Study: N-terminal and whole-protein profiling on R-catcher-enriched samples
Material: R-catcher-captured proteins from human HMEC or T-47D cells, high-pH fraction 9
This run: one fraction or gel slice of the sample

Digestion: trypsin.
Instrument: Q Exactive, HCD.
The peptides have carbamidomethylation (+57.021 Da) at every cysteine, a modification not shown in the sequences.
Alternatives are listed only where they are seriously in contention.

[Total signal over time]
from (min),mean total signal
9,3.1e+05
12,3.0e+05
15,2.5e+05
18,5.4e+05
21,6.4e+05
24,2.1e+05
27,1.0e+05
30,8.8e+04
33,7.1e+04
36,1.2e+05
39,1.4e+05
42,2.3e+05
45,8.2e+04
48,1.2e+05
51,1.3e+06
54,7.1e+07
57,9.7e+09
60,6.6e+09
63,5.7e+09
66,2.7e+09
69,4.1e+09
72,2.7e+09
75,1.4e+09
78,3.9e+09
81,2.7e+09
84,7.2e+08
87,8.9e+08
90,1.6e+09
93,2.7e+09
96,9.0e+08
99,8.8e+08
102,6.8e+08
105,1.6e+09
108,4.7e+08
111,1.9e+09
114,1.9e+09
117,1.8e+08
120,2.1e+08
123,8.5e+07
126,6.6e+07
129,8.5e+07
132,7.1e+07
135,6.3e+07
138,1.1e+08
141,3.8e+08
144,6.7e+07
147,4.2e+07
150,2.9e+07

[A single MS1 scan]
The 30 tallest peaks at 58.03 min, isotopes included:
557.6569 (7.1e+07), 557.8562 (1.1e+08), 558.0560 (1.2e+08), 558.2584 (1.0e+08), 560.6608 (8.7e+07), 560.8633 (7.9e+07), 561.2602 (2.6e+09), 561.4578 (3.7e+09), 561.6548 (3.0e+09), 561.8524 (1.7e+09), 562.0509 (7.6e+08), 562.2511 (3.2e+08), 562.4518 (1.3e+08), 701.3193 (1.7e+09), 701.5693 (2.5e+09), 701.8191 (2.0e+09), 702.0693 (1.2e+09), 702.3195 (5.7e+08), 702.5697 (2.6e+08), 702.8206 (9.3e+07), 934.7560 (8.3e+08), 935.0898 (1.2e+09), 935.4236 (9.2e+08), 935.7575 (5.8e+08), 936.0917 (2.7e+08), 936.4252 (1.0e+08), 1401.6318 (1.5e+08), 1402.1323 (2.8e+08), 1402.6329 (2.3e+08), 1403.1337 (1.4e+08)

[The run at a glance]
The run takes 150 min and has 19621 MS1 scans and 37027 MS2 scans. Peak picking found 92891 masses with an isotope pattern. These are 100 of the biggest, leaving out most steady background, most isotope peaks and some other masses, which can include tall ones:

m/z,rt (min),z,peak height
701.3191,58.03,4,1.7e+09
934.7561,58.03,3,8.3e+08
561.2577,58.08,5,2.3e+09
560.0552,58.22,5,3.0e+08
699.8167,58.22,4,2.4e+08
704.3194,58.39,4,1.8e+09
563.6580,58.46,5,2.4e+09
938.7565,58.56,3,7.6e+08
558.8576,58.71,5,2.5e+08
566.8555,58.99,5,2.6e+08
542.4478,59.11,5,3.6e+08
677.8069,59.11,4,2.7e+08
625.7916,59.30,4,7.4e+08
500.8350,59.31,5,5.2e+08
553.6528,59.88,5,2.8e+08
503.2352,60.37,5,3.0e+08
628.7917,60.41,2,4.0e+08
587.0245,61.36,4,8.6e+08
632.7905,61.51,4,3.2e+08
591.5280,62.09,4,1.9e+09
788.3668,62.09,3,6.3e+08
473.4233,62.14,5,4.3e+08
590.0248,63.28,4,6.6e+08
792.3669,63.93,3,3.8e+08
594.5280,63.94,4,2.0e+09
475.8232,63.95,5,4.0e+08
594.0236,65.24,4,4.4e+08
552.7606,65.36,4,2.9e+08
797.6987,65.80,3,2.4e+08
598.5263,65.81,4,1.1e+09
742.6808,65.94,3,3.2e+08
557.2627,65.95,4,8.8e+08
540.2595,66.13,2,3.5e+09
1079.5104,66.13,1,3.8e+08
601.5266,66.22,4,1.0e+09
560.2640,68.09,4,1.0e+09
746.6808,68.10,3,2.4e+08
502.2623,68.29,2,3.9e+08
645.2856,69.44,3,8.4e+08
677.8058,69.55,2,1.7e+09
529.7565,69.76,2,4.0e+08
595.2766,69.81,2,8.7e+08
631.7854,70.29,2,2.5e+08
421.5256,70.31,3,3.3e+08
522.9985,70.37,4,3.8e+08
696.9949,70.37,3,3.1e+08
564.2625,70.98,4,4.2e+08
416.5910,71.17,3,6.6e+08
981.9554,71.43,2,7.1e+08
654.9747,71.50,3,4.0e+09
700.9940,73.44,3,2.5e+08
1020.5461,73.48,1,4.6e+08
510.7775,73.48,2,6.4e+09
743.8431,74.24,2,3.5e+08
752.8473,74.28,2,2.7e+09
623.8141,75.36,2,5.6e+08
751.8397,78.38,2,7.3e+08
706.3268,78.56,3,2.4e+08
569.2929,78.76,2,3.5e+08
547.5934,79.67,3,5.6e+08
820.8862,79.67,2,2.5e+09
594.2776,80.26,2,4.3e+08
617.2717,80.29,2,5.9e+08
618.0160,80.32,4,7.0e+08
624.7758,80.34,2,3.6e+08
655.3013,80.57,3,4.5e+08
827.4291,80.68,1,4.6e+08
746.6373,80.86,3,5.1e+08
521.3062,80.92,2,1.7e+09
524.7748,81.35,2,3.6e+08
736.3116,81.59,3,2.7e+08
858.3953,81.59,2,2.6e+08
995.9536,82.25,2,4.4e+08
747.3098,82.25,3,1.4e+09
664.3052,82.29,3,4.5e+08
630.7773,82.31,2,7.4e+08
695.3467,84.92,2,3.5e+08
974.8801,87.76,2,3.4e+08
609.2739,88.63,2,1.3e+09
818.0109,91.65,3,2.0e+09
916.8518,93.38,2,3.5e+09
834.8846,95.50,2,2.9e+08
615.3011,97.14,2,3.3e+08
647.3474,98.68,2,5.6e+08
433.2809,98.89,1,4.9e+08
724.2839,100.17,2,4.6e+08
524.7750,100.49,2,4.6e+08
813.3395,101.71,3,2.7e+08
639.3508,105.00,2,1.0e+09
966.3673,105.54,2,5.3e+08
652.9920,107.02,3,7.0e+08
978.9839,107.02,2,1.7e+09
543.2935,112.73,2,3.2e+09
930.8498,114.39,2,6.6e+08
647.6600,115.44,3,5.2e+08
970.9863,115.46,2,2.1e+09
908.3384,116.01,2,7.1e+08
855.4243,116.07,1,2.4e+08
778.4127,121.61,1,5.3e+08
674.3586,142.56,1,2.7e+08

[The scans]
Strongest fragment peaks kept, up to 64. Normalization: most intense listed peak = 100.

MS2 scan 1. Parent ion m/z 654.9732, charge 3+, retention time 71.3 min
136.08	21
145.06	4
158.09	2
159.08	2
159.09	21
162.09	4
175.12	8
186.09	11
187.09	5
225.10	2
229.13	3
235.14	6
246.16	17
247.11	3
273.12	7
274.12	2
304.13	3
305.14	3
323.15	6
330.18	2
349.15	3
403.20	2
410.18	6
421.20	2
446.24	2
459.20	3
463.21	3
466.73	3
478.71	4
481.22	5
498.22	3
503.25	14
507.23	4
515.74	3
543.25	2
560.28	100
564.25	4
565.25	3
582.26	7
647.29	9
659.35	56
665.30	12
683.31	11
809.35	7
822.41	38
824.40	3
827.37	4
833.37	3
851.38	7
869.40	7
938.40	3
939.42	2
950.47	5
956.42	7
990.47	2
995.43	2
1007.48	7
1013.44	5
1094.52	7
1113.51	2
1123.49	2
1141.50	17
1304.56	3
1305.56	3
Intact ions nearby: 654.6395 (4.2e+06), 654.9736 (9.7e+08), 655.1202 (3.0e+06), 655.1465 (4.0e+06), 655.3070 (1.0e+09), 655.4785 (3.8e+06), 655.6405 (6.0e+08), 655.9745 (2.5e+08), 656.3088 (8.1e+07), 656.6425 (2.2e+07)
Ion assignments:
- 136.08: imm Y
- 145.06: internal SG
- 158.09: a2
- 159.09: imm W
- 175.12: y1
- 186.09: b2
- 225.10: internal HS
- 229.13: y2-NH3
- 246.16: y2
- 273.12: internal SGQ
- 274.12: internal WS
- 305.14: b3-H2O
- 323.15: b3
- 330.18: y7++
- 349.15: internal GQY
- 403.20: y8-NH3++
- 410.18: b4
- 446.24: y4
- 459.20: internal WSGQ
- 463.21: b5-H2O
- 466.73: y9-H2O++
- 478.71: b9++
- 481.22: b5
- 498.22: b10-H2O++
- 503.25: y5
- 507.23: b10++
- 543.25: y6-NH3
- 560.28: y6
- 564.25: b6-H2O
- 582.26: b6
- 659.35: y7
- 665.30: b7-H2O
- 683.31: b7
- 822.41: y8
- 851.38: b8-H2O
- 869.40: b8
- 938.40: b9-H2O
- 950.47: y9
- 956.42: b9
- 990.47: y10-NH3
- 995.43: b10-H2O
- 1007.48: y10
- 1013.44: b10
- 1094.52: y11
- 1113.51: a11
- 1123.49: b11-H2O
- 1141.50: b11
- 1304.56: b12
- 1305.56: b12 M+1
Possible sequences: {"NAHSATTWSGQYVGGAEAR": "firm, 99%"}

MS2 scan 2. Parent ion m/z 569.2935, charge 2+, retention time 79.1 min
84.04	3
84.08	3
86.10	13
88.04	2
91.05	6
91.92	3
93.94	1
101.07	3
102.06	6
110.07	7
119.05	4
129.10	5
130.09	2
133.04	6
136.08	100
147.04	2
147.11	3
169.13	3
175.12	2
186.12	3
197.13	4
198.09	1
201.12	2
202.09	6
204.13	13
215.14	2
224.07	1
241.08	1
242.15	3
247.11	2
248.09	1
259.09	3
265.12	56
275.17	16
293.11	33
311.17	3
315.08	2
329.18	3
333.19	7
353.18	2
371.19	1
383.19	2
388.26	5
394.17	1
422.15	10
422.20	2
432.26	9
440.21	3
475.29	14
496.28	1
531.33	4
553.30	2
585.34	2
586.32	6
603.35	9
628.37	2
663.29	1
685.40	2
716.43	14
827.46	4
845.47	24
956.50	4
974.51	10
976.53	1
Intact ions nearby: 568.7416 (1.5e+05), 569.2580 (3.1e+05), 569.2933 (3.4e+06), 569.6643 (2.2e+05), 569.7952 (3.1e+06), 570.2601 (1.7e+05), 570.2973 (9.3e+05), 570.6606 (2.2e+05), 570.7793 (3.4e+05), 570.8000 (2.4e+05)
Ion assignments:
- 84.04: imm E-H2O
- 84.08: imm K-NH3
- 86.10: imm L/I
- 101.07: imm Q
- 102.06: imm E
- 129.10: y1-H2O
- 130.09: y1-NH3
- 136.08: imm Y
- 147.11: y1
- 186.12: y2-H2O
- 201.12: internal SL
- 204.13: y2
- 241.08: internal EE-H2O
- 242.15: internal LQ
- 259.09: internal EE
- 265.12: a2
- 275.17: y3
- 293.11: b2
- 311.17: internal LQS-H2O
- 329.18: internal LQS
- 353.18: internal ELQ-H2O
- 371.19: internal ELQ
- 388.26: y4
- 422.15: b3
- 475.29: y5
- 586.32: y6-NH3
- 603.35: y6
- 663.29: b5
- 716.43: y7
- 827.46: y8-H2O
- 845.47: y8
- 956.50: y9-H2O
- 974.51: y9
Possible sequences: {"YEELQSLAGK": "firm, 98%"}

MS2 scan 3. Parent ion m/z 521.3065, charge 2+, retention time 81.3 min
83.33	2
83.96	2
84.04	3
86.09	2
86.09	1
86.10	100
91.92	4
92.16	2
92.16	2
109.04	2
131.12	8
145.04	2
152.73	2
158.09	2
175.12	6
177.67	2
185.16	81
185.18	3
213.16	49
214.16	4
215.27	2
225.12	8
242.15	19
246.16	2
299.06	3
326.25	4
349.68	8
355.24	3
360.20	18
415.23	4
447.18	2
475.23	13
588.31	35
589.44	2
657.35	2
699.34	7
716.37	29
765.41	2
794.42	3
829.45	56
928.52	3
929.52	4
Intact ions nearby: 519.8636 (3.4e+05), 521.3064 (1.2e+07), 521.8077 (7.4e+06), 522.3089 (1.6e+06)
Ion assignments:
- 84.04: imm Q-NH3
- 86.10: imm L/I
- 158.09: y1-NH3
- 175.12: y1
- 185.16: a2
- 213.16: b2
- 214.16: b2 M+1
- 242.15: internal LQ
- 246.16: y2
- 326.25: b3
- 349.68: y6-H2O++
- 355.24: internal LQI
- 360.20: y3
- 415.23: y7++
- 475.23: y4
- 588.31: y5
- 699.34: y6-NH3
- 716.37: y6
- 829.45: y7
- 928.52: y8
Possible sequences: {"IVLQIDNAR": "firm, 99%"}

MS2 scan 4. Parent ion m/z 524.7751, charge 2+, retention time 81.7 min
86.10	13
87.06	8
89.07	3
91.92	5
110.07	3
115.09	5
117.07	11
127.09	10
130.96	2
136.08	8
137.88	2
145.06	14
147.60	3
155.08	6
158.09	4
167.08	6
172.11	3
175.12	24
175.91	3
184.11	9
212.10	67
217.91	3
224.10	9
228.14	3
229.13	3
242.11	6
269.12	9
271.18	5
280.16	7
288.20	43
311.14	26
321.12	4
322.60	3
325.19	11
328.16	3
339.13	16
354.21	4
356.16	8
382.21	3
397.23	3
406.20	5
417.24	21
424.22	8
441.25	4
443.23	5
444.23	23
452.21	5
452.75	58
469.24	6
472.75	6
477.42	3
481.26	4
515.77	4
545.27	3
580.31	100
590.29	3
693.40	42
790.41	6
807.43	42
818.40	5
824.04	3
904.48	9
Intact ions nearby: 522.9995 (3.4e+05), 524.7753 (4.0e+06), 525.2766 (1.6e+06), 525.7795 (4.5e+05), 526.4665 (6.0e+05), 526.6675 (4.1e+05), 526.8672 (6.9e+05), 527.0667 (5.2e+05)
Ion assignments:
- 86.10: imm L/I
- 87.06: imm N
- 117.07: a2
- 127.09: internal GP-CO
- 136.08: imm Y
- 145.06: b2
- 155.08: internal GP
- 158.09: y1-NH3
- 175.12: y1
- 184.11: internal PN-CO
- 212.10: internal PN
- 224.10: b3-H2O
- 228.14: internal NI
- 242.11: b3
- 269.12: internal GPN
- 271.18: y2-NH3
- 288.20: y2
- 325.19: internal PNI
- 328.16: a4
- 339.13: b4-NH3
- 356.16: b4
- 406.20: internal IYE
- 417.24: y3
- 441.25: a5
- 444.23: y7-NH3++
- 452.21: b5-NH3
- 452.75: y7++
- 469.24: b5
- 472.75: y8-NH3++
- 481.26: y8++
- 515.77: precursor-H2O++
- 580.31: y4
- 693.40: y5
- 790.41: y6-NH3
- 807.43: y6
- 904.48: y7
Possible sequences: {"SGPNIYELR": "firm, 99%"}

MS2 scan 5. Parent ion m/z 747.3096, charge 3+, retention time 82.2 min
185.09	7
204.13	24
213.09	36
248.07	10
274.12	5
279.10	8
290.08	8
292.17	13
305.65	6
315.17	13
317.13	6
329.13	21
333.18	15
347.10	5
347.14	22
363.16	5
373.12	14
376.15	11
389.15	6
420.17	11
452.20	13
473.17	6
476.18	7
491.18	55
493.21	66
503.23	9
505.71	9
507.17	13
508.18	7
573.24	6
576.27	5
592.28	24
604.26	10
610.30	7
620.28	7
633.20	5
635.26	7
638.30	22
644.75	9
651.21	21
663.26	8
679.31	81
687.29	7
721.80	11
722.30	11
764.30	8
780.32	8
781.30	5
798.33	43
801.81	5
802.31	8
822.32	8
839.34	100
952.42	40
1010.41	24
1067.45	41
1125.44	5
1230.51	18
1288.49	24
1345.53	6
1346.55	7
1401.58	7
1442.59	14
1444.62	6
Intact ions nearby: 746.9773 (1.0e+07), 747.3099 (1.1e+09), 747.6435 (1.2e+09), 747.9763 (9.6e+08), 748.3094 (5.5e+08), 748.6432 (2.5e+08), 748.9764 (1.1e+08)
Ion assignments:
- 185.09: internal PD-CO
- 204.13: y2
- 213.09: internal PD
- 248.07: internal CS
- 274.12: internal LC
- 279.10: internal DY
- 290.08: internal CE
- 292.17: b2
- 315.17: y3-H2O
- 329.13: internal CSV-H2O
- 333.18: y3
- 347.10: internal CEG
- 347.14: internal CSV
- 373.12: internal CPD
- 376.15: internal PDY
- 389.15: internal DLC
- 420.17: y7++
- 452.20: b3
- 476.18: y4-NH3
- 491.18: internal PDYD
- 493.21: y4
- 505.71: b8++
- 507.17: internal CSVC
- 592.28: y5
- 604.26: internal PDYDL
- 610.30: a5
- 620.28: b5-H2O
- 638.30: b5
- 644.75: b10++
- 679.31: y6
- 721.80: y12++
- 722.30: y12++ M+1
- 780.32: b6-H2O
- 781.30: b12++
- 798.33: b6
- 822.32: y7-NH3
- 839.34: y7
- 952.42: y8
- 1010.41: b8
- 1067.45: y9
- 1230.51: y10
- 1288.49: b10
- 1345.53: y11
- 1346.55: y11 M+1
- 1401.58: b11
- 1442.59: y12
Possible sequences: {"YKCSVCPDYDLCSVCEGK": "firm, 99%"}

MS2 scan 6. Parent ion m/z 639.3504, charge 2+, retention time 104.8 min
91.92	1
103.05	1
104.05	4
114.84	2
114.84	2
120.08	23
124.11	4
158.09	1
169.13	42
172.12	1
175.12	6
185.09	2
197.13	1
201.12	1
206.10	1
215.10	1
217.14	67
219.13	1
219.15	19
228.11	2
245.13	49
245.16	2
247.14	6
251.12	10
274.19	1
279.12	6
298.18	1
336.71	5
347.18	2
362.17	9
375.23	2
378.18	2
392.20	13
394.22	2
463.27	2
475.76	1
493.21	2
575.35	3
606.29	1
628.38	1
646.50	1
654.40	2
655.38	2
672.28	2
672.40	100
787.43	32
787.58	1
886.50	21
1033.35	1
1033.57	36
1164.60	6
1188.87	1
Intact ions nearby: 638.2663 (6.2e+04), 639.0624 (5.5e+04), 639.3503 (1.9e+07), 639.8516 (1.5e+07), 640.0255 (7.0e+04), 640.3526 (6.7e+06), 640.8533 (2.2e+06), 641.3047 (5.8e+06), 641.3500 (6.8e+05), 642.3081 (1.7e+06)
Ion assignments:
- 104.05: imm M
- 120.08: imm F
- 158.09: y1-NH3
- 175.12: y1
- 185.09: internal PS
- 201.12: internal SL
- 215.10: internal VD
- 217.14: a2
- 219.15: internal FV-CO
- 245.13: b2
- 247.14: internal FV
- 251.12: internal MF-CO
- 274.19: y2
- 279.12: internal MF
- 298.18: internal PSL
- 336.71: y6++
- 362.17: internal FVD
- 375.23: y3
- 378.18: internal MFV
- 392.20: b3
- 394.22: y7++
- 493.21: internal MFVD
- 575.35: y5
- 606.29: b5
- 654.40: y6-H2O
- 655.38: y6-NH3
- 672.40: y6
- 787.43: y7
- 886.50: y8
- 1033.57: y9
- 1164.60: y10
Possible sequences: {"IMFVDPSLTVR": "firm, 99%"}

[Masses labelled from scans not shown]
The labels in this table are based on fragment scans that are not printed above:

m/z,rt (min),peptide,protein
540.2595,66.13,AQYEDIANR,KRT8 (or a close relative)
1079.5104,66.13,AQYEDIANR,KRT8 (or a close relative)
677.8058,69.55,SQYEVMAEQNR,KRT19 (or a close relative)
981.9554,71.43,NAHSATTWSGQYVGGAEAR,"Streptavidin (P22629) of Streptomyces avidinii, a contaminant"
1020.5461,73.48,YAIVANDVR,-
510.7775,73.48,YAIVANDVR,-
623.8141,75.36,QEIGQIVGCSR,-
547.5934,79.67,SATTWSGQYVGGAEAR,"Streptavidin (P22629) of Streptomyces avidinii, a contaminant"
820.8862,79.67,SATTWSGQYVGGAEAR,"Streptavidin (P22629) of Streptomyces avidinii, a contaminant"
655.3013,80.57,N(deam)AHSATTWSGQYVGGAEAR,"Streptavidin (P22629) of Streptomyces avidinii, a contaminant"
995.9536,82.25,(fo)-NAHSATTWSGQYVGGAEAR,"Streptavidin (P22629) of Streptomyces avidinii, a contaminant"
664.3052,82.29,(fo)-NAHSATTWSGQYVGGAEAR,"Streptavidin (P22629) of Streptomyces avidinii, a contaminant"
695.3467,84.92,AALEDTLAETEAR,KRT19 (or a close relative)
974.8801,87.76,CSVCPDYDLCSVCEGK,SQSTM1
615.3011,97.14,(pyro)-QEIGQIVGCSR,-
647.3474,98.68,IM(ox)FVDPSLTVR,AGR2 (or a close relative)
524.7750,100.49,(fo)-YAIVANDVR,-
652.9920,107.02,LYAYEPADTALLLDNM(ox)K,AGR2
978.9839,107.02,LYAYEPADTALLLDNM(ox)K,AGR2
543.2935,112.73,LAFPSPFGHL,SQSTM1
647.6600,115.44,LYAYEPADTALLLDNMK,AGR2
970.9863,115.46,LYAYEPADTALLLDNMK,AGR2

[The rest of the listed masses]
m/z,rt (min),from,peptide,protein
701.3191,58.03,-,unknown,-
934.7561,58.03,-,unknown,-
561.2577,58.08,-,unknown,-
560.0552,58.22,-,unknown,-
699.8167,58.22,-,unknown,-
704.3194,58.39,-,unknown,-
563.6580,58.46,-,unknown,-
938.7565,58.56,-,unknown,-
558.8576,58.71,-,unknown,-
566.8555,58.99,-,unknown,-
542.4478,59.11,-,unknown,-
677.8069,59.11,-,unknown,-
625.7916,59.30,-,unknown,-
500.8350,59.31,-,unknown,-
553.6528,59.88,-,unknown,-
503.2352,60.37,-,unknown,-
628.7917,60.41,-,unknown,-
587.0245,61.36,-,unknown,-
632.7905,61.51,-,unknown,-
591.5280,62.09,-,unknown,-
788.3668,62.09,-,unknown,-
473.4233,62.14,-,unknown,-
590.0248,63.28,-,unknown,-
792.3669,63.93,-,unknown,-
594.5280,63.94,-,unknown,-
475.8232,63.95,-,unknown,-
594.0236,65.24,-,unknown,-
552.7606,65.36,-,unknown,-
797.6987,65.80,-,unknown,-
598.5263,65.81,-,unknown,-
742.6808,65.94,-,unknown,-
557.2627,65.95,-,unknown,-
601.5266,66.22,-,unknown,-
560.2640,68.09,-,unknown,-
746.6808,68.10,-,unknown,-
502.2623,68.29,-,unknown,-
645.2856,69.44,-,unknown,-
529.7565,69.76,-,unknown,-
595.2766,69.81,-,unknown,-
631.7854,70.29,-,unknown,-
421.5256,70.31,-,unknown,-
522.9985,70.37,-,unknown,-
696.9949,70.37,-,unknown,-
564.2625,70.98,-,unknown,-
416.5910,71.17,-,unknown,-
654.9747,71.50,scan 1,NAHSATTWSGQYVGGAEAR,"Streptavidin (P22629) of Streptomyces avidinii, a contaminant"
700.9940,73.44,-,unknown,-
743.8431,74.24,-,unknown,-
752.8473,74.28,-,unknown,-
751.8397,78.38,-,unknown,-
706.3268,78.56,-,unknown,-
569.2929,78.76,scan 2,YEELQSLAGK,KRT8 (or a close relative)
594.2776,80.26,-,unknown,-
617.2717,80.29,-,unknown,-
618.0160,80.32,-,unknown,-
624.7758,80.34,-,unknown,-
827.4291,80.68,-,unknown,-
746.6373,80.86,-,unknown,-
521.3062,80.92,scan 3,IVLQIDNAR,KRT19 (or a close relative)
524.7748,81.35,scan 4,SGPNIYELR,NIPSNAP2
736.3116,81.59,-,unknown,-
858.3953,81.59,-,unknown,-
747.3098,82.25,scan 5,YKCSVCPDYDLCSVCEGK,SQSTM1
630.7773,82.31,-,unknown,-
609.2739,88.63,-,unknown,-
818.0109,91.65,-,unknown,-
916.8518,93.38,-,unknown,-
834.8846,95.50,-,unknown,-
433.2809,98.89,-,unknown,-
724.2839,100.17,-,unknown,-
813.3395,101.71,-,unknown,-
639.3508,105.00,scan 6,IMFVDPSLTVR,AGR2 (or a close relative)
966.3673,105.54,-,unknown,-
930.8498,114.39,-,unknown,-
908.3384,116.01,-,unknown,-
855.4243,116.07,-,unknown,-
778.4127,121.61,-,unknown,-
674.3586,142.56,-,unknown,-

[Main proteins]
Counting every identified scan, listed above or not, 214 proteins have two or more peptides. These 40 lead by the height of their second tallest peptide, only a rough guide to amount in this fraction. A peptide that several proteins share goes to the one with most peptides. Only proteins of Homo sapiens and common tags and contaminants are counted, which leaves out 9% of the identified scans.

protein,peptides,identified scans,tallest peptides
"Streptavidin (P22629, Streptomyces avidinii), a common contaminant",10,92,4.0e+09 2.5e+09 1.2e+08
"Keratin, type I cytoskeletal 19 (KRT19, P08727)",22,44,1.7e+09 1.7e+09 3.5e+08
"Sequestosome-1 (SQSTM1, Q13501)",22,117,3.2e+09 1.4e+09 3.4e+08
"Anterior gradient protein 2 homolog (AGR2, O95994)",14,133,2.1e+09 1.0e+09 6.2e+07
"Keratin, type II cytoskeletal 8 (KRT8, P05787)",32,85,3.5e+09 9.8e+08 3.5e+08
"Heat shock cognate 71 kDa protein (HSPA8, P11142)",12,36,4.7e+08 2.6e+08 2.6e+08
"Methylcrotonoyl-CoA carboxylase beta chain, mitochondrial (MCCC2, Q9HCC0)",13,27,2.3e+08 1.1e+08 7.6e+07
"Heat shock protein beta-1 (HSPB1, P04792)",5,12,1.8e+08 7.5e+07 2.3e+06
"Tubulin beta-4B chain (TUBB4B, P68371) (or a close relative)",8,21,6.0e+07 5.3e+07 9.1e+06
"Keratin, type I cytoskeletal 18 (KRT18, P05783)",19,32,2.9e+07 2.8e+07 1.9e+07
"Endoplasmic reticulum chaperone BiP (HSPA5, P11021)",5,11,9.9e+07 1.9e+07 1.3e+07
"Acetyl-CoA carboxylase 1 (ACACA, Q13085)",14,22,3.3e+07 1.8e+07 1.1e+07
"Keratin, type II cytoskeletal 2 epidermal (KRT2, P35908), a common contaminant",3,6,4.0e+07 1.6e+07 1.1e+06
"Keratin, type I cytoskeletal 9 (KRT9, P35527), a common contaminant",3,4,2.5e+07 1.4e+07 8.2e+06
"Keratin, type I cytoskeletal 10 (KRT10, P13645), a common contaminant",3,5,2.1e+07 1.2e+07 7.0e+06
"Polymerase delta-interacting protein 2 (POLDIP2, Q9Y2S7)",3,3,1.7e+07 1.1e+07 7.6e+05
"Transferrin receptor protein 1 (TFRC, P02786)",5,7,9.5e+06 9.5e+06 7.9e+06
"Tubulin alpha-1A chain (TUBA1A, Q71U36) (or a close relative)",6,9,1.1e+08 9.2e+06 1.6e+06
"Heat shock protein HSP 90-alpha (HSP90AA1, P07900)",4,5,9.9e+06 8.5e+06 1.8e+06
"Glutamate dehydrogenase 1, mitochondrial (GLUD1, P00367)",6,9,1.4e+08 7.4e+06 2.4e+06
"Heat shock protein HSP 90-beta (HSP90AB1, P08238)",3,5,7.3e+06 7.0e+06 5.7e+06
"Palmitoyl-protein thioesterase ABHD10, mitochondrial (ABHD10, Q9NUJ1)",5,9,1.5e+07 6.8e+06 2.0e+06
"Serine/threonine-protein phosphatase PGAM5, mitochondrial (PGAM5, Q96HS1)",3,3,2.9e+07 6.3e+06 6.2e+06
"Oxygen-dependent coproporphyrinogen-III oxidase, mitochondrial (CPOX, P36551)",3,3,7.3e+06 6.2e+06 4.2e+06
"Septin-11 (SEPTIN11, Q9NVA2)",3,3,1.8e+07 6.1e+06 7.3e+05
"Heat shock 70 kDa protein 1A (HSPA1A, P0DMV8)",8,18,1.4e+07 6.0e+06 3.6e+06
"Small ribosomal subunit protein uS2 (RPSA, P08865) (or a close relative)",2,3,5.9e+06 5.4e+06
"Protein NipSnap homolog 2 (NIPSNAP2, O75323)",4,7,3.6e+08 5.0e+06 4.8e+06
"Cofilin-1 (CFL1, P23528)",2,2,6.1e+06 4.5e+06
"Heterogeneous nuclear ribonucleoprotein M (HNRNPM, P52272)",2,7,1.3e+07 4.4e+06
"Elongation factor 1-alpha 1 (EEF1A1, P68104) (or a close relative)",3,6,1.1e+07 4.4e+06 2.0e+06
"Neuroblast differentiation-associated protein AHNAK (AHNAK, Q09666)",9,12,5.0e+06 4.3e+06 3.8e+06
"Annexin A2 (ANXA2, P07355)",4,4,5.0e+06 4.3e+06 3.3e+06
"Far upstream element-binding protein 3 (FUBP3, Q96I24)",2,2,5.3e+06 4.2e+06
"Heterogeneous nuclear ribonucleoproteins A2/B1 (HNRNPA2B1, P22626)",3,4,2.6e+07 3.8e+06 2.8e+06
"Methylcrotonoyl-CoA carboxylase subunit alpha, mitochondrial (MCCC1, Q96RQ3)",4,9,5.8e+06 3.7e+06 2.1e+06
"T-complex protein 1 subunit zeta (CCT6A, P40227)",2,2,4.8e+06 3.7e+06
"Keratin, type II cytoskeletal 7 (KRT7, P08729)",4,4,1.1e+07 3.6e+06 5.7e+05
"Large ribosomal subunit protein mL38 (MRPL38, Q96DV4)",2,2,1.1e+07 3.5e+06
"Large ribosomal subunit protein uL15m (MRPL15, Q9P015)",2,4,3.5e+06 3.4e+06